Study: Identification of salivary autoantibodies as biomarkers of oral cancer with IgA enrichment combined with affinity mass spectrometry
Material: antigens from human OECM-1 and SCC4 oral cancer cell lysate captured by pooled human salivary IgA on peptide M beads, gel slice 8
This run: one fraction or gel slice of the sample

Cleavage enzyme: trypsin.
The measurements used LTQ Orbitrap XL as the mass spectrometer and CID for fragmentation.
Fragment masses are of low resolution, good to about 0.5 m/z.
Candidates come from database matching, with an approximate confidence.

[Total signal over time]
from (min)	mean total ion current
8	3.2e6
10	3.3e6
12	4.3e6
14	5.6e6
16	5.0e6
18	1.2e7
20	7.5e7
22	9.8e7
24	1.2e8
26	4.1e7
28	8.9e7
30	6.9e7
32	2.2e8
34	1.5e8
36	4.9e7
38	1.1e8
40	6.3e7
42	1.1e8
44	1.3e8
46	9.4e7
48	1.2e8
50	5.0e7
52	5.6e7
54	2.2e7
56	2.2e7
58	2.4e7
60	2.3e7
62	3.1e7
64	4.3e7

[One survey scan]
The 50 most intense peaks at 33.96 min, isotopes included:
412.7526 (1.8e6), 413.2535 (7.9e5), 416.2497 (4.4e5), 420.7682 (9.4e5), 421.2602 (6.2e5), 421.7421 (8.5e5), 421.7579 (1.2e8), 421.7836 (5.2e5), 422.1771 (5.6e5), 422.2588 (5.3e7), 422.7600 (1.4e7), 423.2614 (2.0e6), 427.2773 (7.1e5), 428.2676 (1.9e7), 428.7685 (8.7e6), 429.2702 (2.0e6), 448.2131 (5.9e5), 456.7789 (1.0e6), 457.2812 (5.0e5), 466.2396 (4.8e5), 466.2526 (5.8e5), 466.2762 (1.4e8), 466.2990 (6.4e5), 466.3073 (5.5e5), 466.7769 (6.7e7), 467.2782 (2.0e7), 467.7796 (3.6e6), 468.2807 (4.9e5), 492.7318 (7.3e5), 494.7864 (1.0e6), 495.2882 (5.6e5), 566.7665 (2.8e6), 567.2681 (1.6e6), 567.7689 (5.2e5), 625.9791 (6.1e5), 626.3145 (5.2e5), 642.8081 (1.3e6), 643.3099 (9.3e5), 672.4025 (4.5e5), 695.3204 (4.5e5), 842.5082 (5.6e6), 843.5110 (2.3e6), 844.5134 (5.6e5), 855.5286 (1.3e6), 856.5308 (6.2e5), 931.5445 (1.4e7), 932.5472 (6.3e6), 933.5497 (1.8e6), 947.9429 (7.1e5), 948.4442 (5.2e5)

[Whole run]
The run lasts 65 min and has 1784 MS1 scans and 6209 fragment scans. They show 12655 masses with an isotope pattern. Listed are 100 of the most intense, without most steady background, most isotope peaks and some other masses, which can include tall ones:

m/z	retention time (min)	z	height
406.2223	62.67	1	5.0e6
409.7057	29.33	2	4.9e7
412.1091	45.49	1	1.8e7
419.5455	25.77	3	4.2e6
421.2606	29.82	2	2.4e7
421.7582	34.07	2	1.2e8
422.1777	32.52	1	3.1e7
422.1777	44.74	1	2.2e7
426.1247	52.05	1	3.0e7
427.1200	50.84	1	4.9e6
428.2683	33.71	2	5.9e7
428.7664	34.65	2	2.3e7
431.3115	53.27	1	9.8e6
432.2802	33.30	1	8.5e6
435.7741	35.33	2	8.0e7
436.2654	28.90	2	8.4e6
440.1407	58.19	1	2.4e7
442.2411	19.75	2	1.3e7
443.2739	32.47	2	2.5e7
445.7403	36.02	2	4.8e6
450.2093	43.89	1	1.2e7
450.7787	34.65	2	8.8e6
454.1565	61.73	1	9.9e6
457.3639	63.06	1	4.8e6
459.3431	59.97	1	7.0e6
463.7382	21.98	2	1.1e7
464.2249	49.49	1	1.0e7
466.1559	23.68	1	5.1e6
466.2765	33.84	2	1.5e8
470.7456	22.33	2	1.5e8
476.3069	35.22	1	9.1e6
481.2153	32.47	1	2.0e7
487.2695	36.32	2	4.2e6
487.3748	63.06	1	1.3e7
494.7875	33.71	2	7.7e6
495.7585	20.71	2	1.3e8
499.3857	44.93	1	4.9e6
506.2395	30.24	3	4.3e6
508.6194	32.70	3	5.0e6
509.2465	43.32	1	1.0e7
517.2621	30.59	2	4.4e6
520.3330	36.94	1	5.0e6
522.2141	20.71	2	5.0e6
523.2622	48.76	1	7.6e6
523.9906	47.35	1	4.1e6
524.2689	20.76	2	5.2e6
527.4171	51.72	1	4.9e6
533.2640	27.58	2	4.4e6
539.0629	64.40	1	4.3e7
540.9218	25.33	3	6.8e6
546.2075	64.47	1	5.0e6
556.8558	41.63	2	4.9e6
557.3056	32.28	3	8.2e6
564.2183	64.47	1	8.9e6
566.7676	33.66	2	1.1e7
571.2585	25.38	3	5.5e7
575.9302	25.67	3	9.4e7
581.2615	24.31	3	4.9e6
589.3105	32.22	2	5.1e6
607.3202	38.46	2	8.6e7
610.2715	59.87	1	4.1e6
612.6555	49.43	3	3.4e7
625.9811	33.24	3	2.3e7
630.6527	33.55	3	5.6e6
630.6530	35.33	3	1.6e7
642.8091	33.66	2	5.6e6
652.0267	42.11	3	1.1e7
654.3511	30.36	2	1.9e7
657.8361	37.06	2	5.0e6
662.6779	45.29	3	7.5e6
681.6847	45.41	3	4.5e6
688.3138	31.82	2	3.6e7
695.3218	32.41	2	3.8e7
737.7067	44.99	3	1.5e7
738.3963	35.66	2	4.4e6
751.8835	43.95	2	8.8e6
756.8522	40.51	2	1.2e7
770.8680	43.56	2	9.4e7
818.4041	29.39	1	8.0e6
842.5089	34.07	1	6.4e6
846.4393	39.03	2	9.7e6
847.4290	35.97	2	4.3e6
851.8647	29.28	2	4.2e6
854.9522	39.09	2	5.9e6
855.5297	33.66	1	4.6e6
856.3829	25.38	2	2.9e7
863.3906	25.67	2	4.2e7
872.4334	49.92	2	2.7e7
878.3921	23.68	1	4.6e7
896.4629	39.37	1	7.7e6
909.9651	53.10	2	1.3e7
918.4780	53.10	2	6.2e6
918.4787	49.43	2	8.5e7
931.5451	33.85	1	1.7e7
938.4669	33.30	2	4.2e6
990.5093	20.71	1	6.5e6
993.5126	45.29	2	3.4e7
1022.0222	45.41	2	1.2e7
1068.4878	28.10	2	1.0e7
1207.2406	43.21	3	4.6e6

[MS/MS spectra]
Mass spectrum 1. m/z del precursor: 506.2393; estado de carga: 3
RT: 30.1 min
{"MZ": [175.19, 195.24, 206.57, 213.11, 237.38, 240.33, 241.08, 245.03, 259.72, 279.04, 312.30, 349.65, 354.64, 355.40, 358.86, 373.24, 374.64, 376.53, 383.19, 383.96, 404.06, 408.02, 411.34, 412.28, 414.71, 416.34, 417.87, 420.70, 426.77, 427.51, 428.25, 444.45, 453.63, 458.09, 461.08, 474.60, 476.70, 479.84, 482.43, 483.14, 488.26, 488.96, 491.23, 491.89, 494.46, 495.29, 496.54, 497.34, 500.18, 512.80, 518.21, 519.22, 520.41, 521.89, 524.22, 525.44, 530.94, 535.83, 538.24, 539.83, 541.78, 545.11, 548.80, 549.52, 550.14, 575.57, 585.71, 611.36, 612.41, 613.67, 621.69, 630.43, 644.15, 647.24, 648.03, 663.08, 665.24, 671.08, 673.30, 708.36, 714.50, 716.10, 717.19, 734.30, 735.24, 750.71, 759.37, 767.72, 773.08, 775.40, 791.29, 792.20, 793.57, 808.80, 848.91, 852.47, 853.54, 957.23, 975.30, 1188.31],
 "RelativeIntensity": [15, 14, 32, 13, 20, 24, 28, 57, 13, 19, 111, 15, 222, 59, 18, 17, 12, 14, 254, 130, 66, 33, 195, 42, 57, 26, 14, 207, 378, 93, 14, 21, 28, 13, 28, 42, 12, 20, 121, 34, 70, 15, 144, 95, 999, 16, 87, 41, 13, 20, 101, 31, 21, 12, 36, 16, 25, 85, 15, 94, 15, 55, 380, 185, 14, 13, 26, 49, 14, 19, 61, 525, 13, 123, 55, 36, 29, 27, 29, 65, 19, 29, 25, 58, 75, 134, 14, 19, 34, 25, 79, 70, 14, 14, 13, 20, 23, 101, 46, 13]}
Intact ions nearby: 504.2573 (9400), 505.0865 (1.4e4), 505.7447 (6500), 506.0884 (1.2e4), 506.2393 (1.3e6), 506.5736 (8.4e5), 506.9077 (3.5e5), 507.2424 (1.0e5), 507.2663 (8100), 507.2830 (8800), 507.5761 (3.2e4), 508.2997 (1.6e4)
Identified fragments:
312.30	y2+ +HR
411.34	y3+ +V
524.22	y4+ +I
611.36	y5+ +S
708.36	y6+ +P
354.64	y6++
383.19	y7++ +G
426.77	y8++ +S
491.23	y9++ +E
548.80	y10++ +D
630.43	y11++ +Y
420.70	y11+++
665.24	b5+
453.63	b8++ +SGP
482.43	y9-H2O++
539.83	y10-H2O++
404.06	b3-NH3+
518.21	b4-H2O+
647.24	b5-H2O+
975.30	b9-H2O+
412.28	y3+ 13C
519.22	b4-H2O+ 13C
612.41	y5+ 13C
Candidates: {"QEYDESGPSIVHR": "very strong"}
Protein: Actin, cytoplasmic 2 (ACTG1, P63261) (or a close relative)

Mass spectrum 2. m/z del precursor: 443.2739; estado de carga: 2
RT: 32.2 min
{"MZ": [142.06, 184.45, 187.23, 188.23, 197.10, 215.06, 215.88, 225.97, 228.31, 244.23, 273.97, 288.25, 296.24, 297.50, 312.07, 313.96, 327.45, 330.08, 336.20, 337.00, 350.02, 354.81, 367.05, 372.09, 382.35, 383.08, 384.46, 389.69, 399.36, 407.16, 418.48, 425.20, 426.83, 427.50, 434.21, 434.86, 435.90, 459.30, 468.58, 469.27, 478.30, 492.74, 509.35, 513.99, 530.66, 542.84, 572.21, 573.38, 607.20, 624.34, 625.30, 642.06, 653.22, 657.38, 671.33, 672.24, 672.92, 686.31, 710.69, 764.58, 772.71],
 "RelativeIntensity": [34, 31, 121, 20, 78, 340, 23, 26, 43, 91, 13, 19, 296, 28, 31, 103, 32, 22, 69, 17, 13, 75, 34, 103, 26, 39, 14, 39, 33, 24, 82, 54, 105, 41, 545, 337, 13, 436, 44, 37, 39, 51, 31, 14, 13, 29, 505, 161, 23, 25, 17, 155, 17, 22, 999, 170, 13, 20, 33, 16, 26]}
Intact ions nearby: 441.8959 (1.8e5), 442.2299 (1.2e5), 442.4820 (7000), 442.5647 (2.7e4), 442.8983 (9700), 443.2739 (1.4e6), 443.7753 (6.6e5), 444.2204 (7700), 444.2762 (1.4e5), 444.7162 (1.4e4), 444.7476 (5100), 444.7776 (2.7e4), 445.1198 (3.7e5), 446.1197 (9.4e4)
Identified fragments:
244.23	y2+ +PK
372.09	y3+ +Q
459.30	y4+ +S
572.21	y5+ +L
671.33	y6+ +V
215.06	b2+ +LT
313.96	b3+ +V
642.06	b6+ +LSQ
225.97	y2-H2O+
197.10	b2-H2O+
296.24	b3-H2O+
624.34	b6-H2O+
187.23	a2+
434.21	parent-H2O++
573.38	y5+ 13C
672.24	y6+ 13C
Candidates: {"LTVLSQPK": "very strong"}
Protein: Immunoglobulin lambda-like polypeptide 1 (IGLL1, P15814)

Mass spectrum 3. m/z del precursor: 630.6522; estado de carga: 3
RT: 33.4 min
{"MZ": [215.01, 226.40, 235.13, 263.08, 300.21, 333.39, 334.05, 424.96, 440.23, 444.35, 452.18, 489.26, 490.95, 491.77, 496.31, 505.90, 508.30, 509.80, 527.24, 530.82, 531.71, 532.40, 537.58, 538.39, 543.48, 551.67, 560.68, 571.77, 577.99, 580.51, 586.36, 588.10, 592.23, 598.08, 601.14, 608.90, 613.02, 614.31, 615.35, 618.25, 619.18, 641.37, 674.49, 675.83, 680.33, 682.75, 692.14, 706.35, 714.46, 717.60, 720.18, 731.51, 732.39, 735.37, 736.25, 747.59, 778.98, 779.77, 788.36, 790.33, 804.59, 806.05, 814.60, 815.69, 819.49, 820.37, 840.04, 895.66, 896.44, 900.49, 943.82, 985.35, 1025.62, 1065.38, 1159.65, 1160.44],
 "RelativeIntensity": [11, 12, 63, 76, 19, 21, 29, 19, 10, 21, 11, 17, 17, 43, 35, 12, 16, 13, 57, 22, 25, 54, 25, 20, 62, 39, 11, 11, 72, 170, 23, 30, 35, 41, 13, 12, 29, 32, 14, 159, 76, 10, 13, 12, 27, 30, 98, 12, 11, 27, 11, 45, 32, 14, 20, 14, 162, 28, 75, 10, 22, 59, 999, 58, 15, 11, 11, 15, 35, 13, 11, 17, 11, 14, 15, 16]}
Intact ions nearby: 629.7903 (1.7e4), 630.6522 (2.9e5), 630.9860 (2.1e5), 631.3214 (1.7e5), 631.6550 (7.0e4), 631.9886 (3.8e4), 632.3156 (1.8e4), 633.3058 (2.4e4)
Identified fragments:
444.35	y4+
618.25	y6+ +SS
731.51	y7+ +L
788.36	y8+ +G
527.24	y10++ +HQ
577.99	y11++ +T
692.14	y13++ +EV
778.98	y14++ +C(pam)
814.60	y15++ +A
263.08	b2+ +VY
334.05	b3+ +A
551.67	b9++
580.51	b10++ +G
680.33	b12++ +LS
235.13	a2+
Candidates: {"VYAC(pam)EVTHQGLSSPVTK": "strong"}
Protein: Immunoglobulin kappa light chain (P0DOX7) (or a close relative)

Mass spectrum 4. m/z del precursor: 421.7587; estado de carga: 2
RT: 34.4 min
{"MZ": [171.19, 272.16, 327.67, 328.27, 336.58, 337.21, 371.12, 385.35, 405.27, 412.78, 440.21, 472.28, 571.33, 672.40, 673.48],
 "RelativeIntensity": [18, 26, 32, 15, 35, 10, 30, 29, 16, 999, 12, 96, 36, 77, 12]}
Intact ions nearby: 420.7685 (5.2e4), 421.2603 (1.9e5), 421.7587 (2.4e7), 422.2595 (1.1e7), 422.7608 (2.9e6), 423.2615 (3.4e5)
Identified fragments:
385.35	y3+ +LPR
472.28	y4+ +S
672.40	y6+ +TV
336.58	y6++
371.12	b4+
327.67	y6-H2O++
440.21	b5-H2O+
412.78	parent-H2O++
673.48	y6+ 13C
Candidates: {"VATVSLPR": "very strong"}
Protein: Trypsin (P00761, Sus scrofa), a common contaminant

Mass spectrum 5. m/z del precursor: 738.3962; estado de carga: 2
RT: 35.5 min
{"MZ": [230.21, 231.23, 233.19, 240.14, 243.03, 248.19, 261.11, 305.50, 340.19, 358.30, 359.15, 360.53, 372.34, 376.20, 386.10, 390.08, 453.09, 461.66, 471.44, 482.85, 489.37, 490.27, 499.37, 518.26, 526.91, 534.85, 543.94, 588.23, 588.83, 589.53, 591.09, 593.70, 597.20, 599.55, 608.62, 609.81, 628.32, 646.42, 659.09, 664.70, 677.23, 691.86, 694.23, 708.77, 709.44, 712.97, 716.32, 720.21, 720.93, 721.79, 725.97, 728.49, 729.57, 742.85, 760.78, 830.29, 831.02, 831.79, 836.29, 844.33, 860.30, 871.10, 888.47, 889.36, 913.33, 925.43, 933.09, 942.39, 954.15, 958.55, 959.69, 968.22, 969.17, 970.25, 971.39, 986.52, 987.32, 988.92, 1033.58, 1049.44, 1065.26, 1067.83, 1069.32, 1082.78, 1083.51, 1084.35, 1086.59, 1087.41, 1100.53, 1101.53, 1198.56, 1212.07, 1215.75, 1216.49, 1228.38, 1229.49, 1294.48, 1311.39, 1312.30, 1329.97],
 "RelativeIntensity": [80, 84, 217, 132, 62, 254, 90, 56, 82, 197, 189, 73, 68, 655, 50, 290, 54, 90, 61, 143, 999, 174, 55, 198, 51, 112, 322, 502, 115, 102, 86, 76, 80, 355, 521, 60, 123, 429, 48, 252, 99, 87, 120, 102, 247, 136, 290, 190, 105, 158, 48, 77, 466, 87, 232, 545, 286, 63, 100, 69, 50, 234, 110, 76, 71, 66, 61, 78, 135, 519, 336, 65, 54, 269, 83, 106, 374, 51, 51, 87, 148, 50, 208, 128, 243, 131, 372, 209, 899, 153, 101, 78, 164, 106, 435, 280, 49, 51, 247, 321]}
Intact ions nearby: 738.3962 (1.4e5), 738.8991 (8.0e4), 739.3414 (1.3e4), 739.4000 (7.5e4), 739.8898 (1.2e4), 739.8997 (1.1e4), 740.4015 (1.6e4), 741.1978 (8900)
Identified fragments:
248.19	y2+ +TK
376.20	y3+ +Q
489.37	y4+ +L
588.23	y5+ +V
716.32	y6+ +Q
830.29	y7+ +N
958.55	y8+ +Q
1086.59	y9+ +Q
543.94	y9++
1215.75	y10+ +E
608.62	y10++
261.11	b2+ +FL
390.08	b3+ +E
518.26	b4+ +Q
646.42	b5+ +Q
888.47	b7+ +NQ
987.32	b8+ +V
1100.53	b9+ +L
1228.38	b10+ +Q
230.21	y2-H2O+
1198.56	y10-NH3+
243.03	b2-H2O+
372.34	b3-H2O+
628.32	b5-H2O+
1083.51	b9-NH3+
233.19	a2+
860.30	a7+
729.57	parent-H2O++
889.36	b7+ 13C
959.69	y8+ 13C
1084.35	b9-NH3+ 13C
1087.41	y9+ 13C
1101.53	b9+ 13C
1229.49	b10+ 13C
Candidates: {"FLEQQNQVLQTK": "very strong"}
Protein: Keratin, type II cytoskeletal 1 (KRT1, P04264) (or a close relative), a common contaminant

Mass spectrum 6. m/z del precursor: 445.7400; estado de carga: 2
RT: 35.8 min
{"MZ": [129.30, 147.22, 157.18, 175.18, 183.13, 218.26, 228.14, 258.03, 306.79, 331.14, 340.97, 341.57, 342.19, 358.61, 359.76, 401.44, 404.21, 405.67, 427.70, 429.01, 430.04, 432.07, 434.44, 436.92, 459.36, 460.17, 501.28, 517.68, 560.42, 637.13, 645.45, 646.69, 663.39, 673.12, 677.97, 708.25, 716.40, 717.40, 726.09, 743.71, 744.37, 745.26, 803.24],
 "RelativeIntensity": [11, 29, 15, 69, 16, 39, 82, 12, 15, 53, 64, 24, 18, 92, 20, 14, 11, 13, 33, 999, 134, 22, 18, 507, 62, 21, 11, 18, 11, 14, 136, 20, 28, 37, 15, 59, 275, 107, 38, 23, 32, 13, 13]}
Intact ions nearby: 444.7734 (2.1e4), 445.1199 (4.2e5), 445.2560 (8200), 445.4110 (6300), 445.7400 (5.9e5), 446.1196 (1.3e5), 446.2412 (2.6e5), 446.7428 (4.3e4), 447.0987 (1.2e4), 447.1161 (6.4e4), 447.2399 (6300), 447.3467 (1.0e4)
Identified fragments:
331.14	y3+ +LAK
459.36	y4+ +Q
645.45	y5+ +W
716.40	y6+ +A
358.61	y6++
175.18	b2+ +SS
432.07	b4+ +AW
744.37	b7+ +QLA
228.14	b3-H2O+
436.92	parent-H2O++
460.17	y4+ 13C
717.40	y6+ 13C
745.26	b7+ 13C
Candidates: {"SSAWQLAK": "very strong"}
Protein: BPI fold-containing family A member 2 (BPIFA2, Q96DR5)

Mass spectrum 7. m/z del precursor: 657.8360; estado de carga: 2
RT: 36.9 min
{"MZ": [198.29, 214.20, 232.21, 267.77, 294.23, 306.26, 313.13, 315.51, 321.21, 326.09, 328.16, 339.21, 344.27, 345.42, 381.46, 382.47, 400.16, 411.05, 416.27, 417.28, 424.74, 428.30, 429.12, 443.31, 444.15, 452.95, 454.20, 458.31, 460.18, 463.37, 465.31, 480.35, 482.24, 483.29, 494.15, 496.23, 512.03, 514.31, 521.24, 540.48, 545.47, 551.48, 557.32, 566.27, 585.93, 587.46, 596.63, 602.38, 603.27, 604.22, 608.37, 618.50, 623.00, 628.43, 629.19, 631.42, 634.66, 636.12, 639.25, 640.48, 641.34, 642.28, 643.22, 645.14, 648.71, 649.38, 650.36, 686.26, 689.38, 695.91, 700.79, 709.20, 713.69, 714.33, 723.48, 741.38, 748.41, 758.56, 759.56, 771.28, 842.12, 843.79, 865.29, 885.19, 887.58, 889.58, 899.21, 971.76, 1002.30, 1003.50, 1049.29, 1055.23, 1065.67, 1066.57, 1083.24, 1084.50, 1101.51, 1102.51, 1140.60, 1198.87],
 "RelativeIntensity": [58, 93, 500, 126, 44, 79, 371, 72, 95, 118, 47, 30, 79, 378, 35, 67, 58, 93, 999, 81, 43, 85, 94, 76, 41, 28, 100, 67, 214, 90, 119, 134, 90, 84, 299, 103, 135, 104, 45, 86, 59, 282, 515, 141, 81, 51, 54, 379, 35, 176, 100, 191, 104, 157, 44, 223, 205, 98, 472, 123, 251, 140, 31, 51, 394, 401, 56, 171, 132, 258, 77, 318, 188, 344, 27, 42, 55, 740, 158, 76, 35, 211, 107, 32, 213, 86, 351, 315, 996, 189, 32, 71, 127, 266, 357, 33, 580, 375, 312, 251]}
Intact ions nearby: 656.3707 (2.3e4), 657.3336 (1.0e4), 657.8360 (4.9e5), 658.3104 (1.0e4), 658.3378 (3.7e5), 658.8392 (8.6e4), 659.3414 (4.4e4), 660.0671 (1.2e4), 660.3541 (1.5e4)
Identified fragments:
232.21	y2+ +GR
345.42	y3+ +L
416.27	y4+ +A
545.47	y5+ +E
602.38	y6+ +G
758.56	y8+ +VG
887.58	y9+ +E
1002.30	y10+ +D
1101.51	y11+ +V
551.48	y11++
608.37	y12++ +N
313.13	b3+ +VNV
428.30	b4+ +D
557.32	b5+ +E
899.21	b9+
1140.60	b12+ +ALG
328.16	y3-NH3+
641.34	y7-H2O+
741.38	y8-NH3+
1084.50	y11-NH3+
1065.67	b11-H2O+
1066.57	b11-NH3+
400.16	a4+
214.20	b2+ or y2-H2O+
648.71	parent-H2O++
417.28	y4+ 13C
603.27	y6+ 13C
642.28	y7-H2O+ 13C
759.56	y8+ 13C
1003.50	y10+ 13C
1102.51	y11+ 13C
Candidates: {"VNVDEVGGEALGR": "very strong"}
Protein: Hemoglobin subunit beta (HBB, P68871) (or a close relative)

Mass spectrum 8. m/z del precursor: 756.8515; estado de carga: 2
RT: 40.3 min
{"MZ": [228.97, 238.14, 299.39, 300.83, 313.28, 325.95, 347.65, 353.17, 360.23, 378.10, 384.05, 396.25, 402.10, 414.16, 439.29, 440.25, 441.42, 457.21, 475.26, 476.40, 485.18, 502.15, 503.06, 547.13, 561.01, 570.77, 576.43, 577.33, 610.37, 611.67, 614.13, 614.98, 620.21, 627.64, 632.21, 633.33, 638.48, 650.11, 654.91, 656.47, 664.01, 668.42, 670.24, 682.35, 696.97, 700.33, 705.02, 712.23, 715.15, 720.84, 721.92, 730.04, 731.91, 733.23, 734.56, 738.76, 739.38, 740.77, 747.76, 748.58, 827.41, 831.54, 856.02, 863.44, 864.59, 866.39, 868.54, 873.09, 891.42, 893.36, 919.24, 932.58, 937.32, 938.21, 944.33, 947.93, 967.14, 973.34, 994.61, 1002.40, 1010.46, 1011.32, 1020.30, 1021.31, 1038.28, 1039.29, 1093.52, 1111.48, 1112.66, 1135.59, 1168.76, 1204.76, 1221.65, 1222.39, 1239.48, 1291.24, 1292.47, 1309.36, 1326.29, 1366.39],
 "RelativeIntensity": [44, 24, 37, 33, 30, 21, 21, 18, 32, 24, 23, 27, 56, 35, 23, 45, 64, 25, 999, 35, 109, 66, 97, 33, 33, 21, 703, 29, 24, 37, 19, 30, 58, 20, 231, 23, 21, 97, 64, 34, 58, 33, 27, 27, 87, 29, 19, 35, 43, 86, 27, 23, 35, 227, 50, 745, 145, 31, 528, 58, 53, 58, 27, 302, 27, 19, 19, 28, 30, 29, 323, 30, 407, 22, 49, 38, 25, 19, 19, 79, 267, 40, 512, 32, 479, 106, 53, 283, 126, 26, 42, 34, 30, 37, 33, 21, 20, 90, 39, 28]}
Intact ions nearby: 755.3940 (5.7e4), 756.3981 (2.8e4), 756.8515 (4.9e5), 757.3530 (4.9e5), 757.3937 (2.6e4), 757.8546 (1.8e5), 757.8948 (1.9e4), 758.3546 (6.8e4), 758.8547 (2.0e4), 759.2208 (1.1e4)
Identified fragments:
378.10	y4+
475.26	y5+ +P
576.43	y6+ +T
863.44	y8+ +TW
1010.46	y9+ +F
1111.48	y10+ +T
1239.48	y12+ +GA
402.10	b5+
503.06	b6+ +T
650.11	b7+ +F
937.32	b9+ +TW
1038.28	b10+ +T
1135.59	b11+ +P
1309.36	b13+ +SS
1366.39	b14+ +G
457.21	y5-H2O+
1093.52	y10-H2O+
384.05	b5-H2O+
485.18	b6-H2O+
632.21	b7-H2O+
733.23	b8-H2O+
919.24	b9-H2O+
1020.30	b10-H2O+
747.76	parent-H2O++
476.40	y5+ 13C
577.33	y6+ 13C
633.33	b7-H2O+ 13C
864.59	y8+ 13C
938.21	b9+ 13C
1011.32	y9+ 13C
1021.31	b10-H2O+ 13C
1039.29	b10+ 13C
1112.66	y10+ 13C
Candidates: {"DASGATFTWTPSSGK": "very strong"}
Protein: Immunoglobulin alpha-2 heavy chain (P0DOX2) (or a close relative)

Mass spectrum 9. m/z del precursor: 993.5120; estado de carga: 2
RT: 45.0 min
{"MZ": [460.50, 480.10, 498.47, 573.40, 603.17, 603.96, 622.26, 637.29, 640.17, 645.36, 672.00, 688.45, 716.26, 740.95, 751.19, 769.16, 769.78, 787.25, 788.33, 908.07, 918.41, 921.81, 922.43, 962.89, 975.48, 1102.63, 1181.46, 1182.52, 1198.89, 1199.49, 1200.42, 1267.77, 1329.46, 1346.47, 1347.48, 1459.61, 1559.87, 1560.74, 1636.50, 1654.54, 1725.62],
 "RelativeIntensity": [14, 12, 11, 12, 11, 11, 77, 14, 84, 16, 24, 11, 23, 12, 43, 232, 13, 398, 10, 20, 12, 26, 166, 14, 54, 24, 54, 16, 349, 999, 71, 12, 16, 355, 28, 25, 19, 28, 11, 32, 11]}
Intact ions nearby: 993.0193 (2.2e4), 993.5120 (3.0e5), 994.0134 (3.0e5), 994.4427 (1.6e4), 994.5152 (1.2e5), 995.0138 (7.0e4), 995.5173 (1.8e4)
Identified fragments:
918.41	y8+
1199.49	y11+ +PPS
1346.47	y12+ +F
1459.61	y13+ +L
1560.74	y14+ +T
922.43	y17++ +PSV
640.17	b7+
787.25	b8+ +F
1654.54	b16+
1181.46	y11-H2O+
622.26	b7-H2O+
769.16	b8-H2O+
788.33	b8+ 13C
1182.52	y11-H2O+ 13C
1200.42	y11+ 13C
1347.48	y12+ 13C
Candidates: {"AAPSVTLFPPSSEELQANK": "very strong"}
Protein: Immunoglobulin lambda constant 2 (IGLC2, P0DOY2) (or a close relative)

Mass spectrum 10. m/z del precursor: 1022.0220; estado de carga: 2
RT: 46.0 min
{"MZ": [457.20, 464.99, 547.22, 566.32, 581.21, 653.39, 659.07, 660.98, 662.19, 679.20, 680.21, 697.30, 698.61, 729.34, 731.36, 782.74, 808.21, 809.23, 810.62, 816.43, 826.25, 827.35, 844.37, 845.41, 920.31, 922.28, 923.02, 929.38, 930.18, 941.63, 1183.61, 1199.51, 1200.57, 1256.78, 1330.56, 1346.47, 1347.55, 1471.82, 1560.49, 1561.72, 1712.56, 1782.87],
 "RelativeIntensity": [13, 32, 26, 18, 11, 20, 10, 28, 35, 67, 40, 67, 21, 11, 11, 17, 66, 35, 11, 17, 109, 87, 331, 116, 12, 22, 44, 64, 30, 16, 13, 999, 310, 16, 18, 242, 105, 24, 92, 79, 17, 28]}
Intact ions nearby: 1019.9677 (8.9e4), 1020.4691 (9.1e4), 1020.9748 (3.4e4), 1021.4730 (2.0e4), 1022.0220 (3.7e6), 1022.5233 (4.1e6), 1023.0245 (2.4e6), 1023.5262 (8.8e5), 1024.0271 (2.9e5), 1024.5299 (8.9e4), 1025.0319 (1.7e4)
Identified fragments:
1199.51	y11+
1346.47	y12+ +F
929.38	y17++
697.30	b7+
844.37	b8+ +F
1782.87	b17+
679.20	b7-H2O+
826.25	b8-H2O+
845.41	b8+ 13C
1200.57	y11+ 13C
1347.55	y12+ 13C
Candidates: {"ANPTVTLFPPSSEELQANK": "strong"}
Protein: Immunoglobulin lambda-1 light chain (P0DOX8) (or a close relative)

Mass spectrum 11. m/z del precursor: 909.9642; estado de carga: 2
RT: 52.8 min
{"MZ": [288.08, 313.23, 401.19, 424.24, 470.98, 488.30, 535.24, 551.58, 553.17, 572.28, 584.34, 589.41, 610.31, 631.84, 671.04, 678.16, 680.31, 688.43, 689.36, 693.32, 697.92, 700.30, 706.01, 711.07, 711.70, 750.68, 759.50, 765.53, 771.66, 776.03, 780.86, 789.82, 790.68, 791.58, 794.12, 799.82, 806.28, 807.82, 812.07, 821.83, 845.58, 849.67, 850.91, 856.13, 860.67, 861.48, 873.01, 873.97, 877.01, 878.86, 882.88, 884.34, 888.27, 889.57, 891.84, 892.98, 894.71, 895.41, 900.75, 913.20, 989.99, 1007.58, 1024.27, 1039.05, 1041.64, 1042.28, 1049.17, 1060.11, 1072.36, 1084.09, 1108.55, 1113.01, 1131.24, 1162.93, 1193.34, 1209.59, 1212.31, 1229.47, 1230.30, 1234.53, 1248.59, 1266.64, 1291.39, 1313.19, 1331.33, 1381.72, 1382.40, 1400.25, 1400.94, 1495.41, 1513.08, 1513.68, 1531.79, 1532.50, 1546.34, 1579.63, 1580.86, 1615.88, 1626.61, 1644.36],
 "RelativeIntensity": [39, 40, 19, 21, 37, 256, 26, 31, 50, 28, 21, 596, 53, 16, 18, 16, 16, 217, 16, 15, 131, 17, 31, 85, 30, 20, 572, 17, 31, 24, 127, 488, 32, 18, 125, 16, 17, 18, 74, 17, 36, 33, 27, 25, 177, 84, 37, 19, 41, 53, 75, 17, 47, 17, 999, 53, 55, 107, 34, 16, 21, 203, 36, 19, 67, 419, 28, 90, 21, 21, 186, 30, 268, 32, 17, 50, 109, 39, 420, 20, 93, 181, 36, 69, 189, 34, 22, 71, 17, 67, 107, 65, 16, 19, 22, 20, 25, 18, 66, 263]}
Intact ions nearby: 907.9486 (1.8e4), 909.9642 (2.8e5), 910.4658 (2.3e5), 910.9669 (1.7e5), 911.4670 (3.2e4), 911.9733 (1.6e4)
Identified fragments:
288.08	y2+ +LR
401.19	y3+ +I
488.30	y4+ +S
589.41	y5+ +T
688.43	y6+ +V
759.50	y7+ +A
1007.58	y9+ +TF
1108.55	y10+ +T
1209.59	y11+ +T
1266.64	y12+ +G
697.92	y13++ +Q
789.82	y15++ +PS
553.17	b5+
610.31	b6+ +G
711.07	b7+ +T
812.07	b8+ +T
1060.11	b10+ +TF
1131.24	b11+ +A
1230.30	b12+ +V
1331.33	b13+ +T
572.28	y5-NH3+
1248.59	y12-H2O+
780.86	y15-H2O++
535.24	b5-H2O+
794.12	b8-H2O+
895.41	b9-H2O+
1042.28	b10-H2O+
1212.31	b12-H2O+
1513.68	b15-H2O+
1626.61	b16-H2O+
689.36	y6+ 13C
Candidates: {"(pyro)-QEPSQGTTTFAVTSILR": "very strong"}
Protein: Immunoglobulin heavy constant alpha 1 (IGHA1, P01876)

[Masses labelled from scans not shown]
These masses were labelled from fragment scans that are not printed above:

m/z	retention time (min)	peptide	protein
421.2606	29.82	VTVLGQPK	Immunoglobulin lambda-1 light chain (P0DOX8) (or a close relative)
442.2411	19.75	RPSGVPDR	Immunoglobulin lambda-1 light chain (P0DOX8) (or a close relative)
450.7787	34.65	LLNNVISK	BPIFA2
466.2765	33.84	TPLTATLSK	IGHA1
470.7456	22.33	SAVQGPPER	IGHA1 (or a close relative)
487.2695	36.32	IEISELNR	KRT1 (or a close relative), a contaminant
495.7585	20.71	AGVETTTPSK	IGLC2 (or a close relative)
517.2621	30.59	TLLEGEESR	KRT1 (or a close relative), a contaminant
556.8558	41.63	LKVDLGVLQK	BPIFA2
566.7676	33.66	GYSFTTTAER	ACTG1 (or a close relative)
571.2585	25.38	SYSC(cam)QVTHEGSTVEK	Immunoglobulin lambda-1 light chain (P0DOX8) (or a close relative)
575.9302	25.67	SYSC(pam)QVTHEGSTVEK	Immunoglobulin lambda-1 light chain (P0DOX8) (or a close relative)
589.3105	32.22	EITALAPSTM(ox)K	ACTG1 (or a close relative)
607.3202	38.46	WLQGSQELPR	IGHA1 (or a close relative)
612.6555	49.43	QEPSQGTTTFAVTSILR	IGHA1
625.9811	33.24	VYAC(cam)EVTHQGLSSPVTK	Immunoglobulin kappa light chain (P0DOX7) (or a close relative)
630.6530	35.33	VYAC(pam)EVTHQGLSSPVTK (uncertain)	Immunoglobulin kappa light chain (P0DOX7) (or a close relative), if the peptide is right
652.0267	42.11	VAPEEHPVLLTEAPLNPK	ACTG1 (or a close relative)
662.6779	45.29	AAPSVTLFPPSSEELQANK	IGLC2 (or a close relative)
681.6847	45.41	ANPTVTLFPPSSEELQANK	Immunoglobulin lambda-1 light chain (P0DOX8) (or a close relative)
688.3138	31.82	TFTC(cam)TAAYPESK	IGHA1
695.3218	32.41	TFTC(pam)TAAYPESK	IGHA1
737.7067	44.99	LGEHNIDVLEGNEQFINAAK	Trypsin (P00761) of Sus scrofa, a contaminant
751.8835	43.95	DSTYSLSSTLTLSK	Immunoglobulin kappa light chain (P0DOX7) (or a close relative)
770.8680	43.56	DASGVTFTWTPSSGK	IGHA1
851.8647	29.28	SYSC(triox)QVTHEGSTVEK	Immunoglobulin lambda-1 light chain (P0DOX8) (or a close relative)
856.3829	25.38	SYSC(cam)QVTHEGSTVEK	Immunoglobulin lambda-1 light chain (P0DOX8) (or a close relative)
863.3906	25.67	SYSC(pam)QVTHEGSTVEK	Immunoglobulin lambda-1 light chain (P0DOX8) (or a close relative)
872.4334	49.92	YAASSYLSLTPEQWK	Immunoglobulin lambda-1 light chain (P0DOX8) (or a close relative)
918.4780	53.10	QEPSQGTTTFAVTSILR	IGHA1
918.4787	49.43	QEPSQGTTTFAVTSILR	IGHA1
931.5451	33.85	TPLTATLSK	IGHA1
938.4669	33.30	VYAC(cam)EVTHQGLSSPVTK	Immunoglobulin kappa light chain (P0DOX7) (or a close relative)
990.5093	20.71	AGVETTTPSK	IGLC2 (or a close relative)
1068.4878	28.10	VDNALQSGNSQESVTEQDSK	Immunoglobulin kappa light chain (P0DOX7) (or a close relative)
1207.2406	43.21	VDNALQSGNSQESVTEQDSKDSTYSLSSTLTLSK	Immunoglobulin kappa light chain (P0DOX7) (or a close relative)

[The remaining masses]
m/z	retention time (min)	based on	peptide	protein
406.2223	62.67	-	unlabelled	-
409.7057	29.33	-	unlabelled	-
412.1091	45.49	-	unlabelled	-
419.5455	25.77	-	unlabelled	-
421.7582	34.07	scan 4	VATVSLPR	Trypsin (P00761) of Sus scrofa, a contaminant
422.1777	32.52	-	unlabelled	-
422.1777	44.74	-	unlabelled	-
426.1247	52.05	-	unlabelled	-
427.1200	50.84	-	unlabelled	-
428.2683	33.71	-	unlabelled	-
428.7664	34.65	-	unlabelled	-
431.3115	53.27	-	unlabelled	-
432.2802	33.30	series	likely an ethoxylated polymer, in a series 44.026 Da apart in neutral mass	-
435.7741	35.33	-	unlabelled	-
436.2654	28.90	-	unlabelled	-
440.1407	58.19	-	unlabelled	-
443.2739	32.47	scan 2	LTVLSQPK	IGLL1
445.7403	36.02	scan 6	SSAWQLAK	BPIFA2
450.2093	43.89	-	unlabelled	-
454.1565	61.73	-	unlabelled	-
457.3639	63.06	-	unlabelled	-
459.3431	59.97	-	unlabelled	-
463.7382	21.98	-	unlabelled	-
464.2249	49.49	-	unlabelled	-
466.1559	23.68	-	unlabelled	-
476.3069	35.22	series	likely an ethoxylated polymer, in a series 44.026 Da apart in neutral mass	-
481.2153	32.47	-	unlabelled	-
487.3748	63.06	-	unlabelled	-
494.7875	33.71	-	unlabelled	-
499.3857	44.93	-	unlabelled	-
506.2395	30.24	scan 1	QEYDESGPSIVHR	ACTG1 (or a close relative)
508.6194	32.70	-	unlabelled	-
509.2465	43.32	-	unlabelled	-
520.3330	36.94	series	likely an ethoxylated polymer, in a series 44.026 Da apart in neutral mass	-
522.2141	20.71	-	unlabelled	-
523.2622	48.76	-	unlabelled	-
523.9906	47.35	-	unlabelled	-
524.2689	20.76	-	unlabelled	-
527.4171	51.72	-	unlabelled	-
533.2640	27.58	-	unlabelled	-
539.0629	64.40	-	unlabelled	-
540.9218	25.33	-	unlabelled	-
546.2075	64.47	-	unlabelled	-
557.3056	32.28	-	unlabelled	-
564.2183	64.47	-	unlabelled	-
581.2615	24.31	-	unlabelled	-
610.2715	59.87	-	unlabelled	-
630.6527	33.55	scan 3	VYAC(pam)EVTHQGLSSPVTK	Immunoglobulin kappa light chain (P0DOX7) (or a close relative)
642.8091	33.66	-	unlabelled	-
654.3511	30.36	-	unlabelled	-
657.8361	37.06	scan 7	VNVDEVGGEALGR	HBB (or a close relative)
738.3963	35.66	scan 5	FLEQQNQVLQTK	KRT1 (or a close relative), a contaminant
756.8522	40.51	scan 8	DASGATFTWTPSSGK	Immunoglobulin alpha-2 heavy chain (P0DOX2) (or a close relative)
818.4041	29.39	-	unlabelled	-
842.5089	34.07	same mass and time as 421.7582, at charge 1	VATVSLPR	Trypsin (P00761) of Sus scrofa, a contaminant
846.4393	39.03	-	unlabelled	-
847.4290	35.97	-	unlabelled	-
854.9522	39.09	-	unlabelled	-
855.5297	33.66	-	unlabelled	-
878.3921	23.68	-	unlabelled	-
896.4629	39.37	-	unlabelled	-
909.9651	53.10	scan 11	(pyro)-QEPSQGTTTFAVTSILR	IGHA1
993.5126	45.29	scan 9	AAPSVTLFPPSSEELQANK	IGLC2 (or a close relative)
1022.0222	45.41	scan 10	ANPTVTLFPPSSEELQANK	Immunoglobulin lambda-1 light chain (P0DOX8) (or a close relative)

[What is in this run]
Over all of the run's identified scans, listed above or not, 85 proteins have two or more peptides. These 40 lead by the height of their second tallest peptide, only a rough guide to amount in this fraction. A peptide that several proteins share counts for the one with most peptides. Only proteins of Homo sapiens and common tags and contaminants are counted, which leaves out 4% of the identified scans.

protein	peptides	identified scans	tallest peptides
Immunoglobulin heavy constant alpha 1 (IGHA1, P01876)	27	390	1.5e8 1.5e8 9.4e7
Trypsin (P00761, Sus scrofa), a common contaminant	7	87	1.2e8 3.8e7 1.5e7
Immunoglobulin lambda constant 2 (IGLC2, P0DOY2) (or a close relative)	4	106	1.3e8 3.4e7 4.5e5
Immunoglobulin lambda-1 light chain (P0DOX8) (or a close relative)	12	164	9.4e7 2.7e7 2.4e7
Actin, cytoplasmic 2 (ACTG1, P63261) (or a close relative)	19	74	1.1e7 1.1e7 7.2e6
Immunoglobulin kappa light chain (P0DOX7)	12	138	2.3e7 1.0e7 9.4e6
BPI fold-containing family A member 2 (BPIFA2, Q96DR5)	14	30	8.8e6 4.9e6 4.8e6
Keratin, type II cytoskeletal 1 (KRT1, P04264), a common contaminant	34	80	4.4e6 4.4e6 4.2e6
Immunoglobulin lambda variable 3-10 (IGLV3-10, A0A075B6K4)	5	17	6.4e6 3.0e6 7.3e5
Hemoglobin subunit alpha (HBA1, P69905)	6	19	3.8e6 2.9e6 9.2e5
Hemoglobin subunit beta (HBB, P68871)	11	39	5.0e6 2.8e6 2.6e6
Keratin, type I cytoskeletal 9 (KRT9, P35527), a common contaminant	20	41	1.6e7 2.2e6 2.0e6
Immunoglobulin lambda variable 3-19 (IGLV3-19, P01714)	5	18	3.5e6 2.1e6 2.0e6
Immunoglobulin kappa variable 4-1 (IGKV4-1, P06312)	3	13	2.4e6 2.1e6 3.1e5
Keratin, type I cytoskeletal 10 (KRT10, P13645), a common contaminant	28	56	2.0e6 1.8e6 1.5e6
Carbonic anhydrase 6 (CA6, P23280)	7	19	2.8e6 1.7e6 8.4e5
Immunoglobulin alpha-2 heavy chain (P0DOX2)	11	35	1.2e7 1.3e6 4.0e5
L-lactate dehydrogenase A chain (LDHA, P00338)	14	34	2.6e6 1.3e6 1.1e6
Polymeric immunoglobulin receptor (PIGR, P01833)	17	41	2.1e6 1.2e6 1.1e6
Keratin, type II cytoskeletal 2 epidermal (KRT2, P35908), a common contaminant	20	38	1.4e6 1.1e6 8.6e5
Pancreatic adenocarcinoma up-regulated factor (ZG16B, Q96DA0)	7	17	1.5e6 9.9e5 7.1e5
Immunoglobulin kappa variable 6D-21 (IGKV6D-21, A0A0A0MT36) (or a close relative)	3	6	1.2e6 8.8e5 1.1e5
Immunoglobulin kappa variable 3D-20 (IGKV3D-20, A0A0C4DH25)	3	5	9.7e5 8.4e5 5.0e5
Alpha-S1-casein (CSN1S1, P02662, Bos taurus), a common contaminant	7	18	1.5e6 8.0e5 5.5e5
Immunoglobulin lambda variable 1-47 (IGLV1-47, P01700)	3	8	1.7e6 7.5e5 6.6e4
Immunoglobulin kappa variable 3-20 (IGKV3-20, P01619)	2	7	1.8e6 7.5e5
14-3-3 protein zeta/delta (YWHAZ, P63104)	7	11	7.8e5 6.4e5 6.0e5
Alpha-S2-casein (CSN1S2, P02663, Bos taurus), a common contaminant	4	7	7.3e5 5.5e5 8.0e4
Immunoglobulin gamma-1 heavy chain (P0DOX5) (or a close relative)	8	15	1.7e6 4.9e5 4.5e5
Glyceraldehyde-3-phosphate dehydrogenase (GAPDH, P04406)	6	13	1.0e6 4.6e5 9.5e4
Pyruvate kinase PKM (PKM, P14618)	8	17	1.1e6 3.9e5 2.9e5
Immunoglobulin lambda variable 6-57 (IGLV6-57, P01721)	2	4	3.9e5 3.4e5
14-3-3 protein sigma (SFN, P31947)	5	10	4.1e5 3.3e5 2.5e5
Keratin, type II cytoskeletal 5 (KRT5, P13647), a common contaminant	4	7	3.9e5 3.2e5 2.6e5
Haptoglobin (HP, P00738)	6	10	4.1e5 3.1e5 2.6e5
Beta-lactoglobulin (LGB, P02754, Bos taurus), a common contaminant	5	10	5.4e5 3.1e5 2.4e5
Purine nucleoside phosphorylase (PNP, P00491)	5	12	3.9e5 3.0e5 1.3e5
Neutrophil defensin 3 (DEFA3, P59666) (or a close relative)	2	5	3.0e5 3.0e5
Immunoglobulin lambda variable 3-9 (IGLV3-9, A0A075B6K5) (or a close relative)	3	10	1.4e6 2.8e5 1.3e5
Azurocidin (AZU1, P20160)	3	6	4.3e5 2.7e5 1.2e5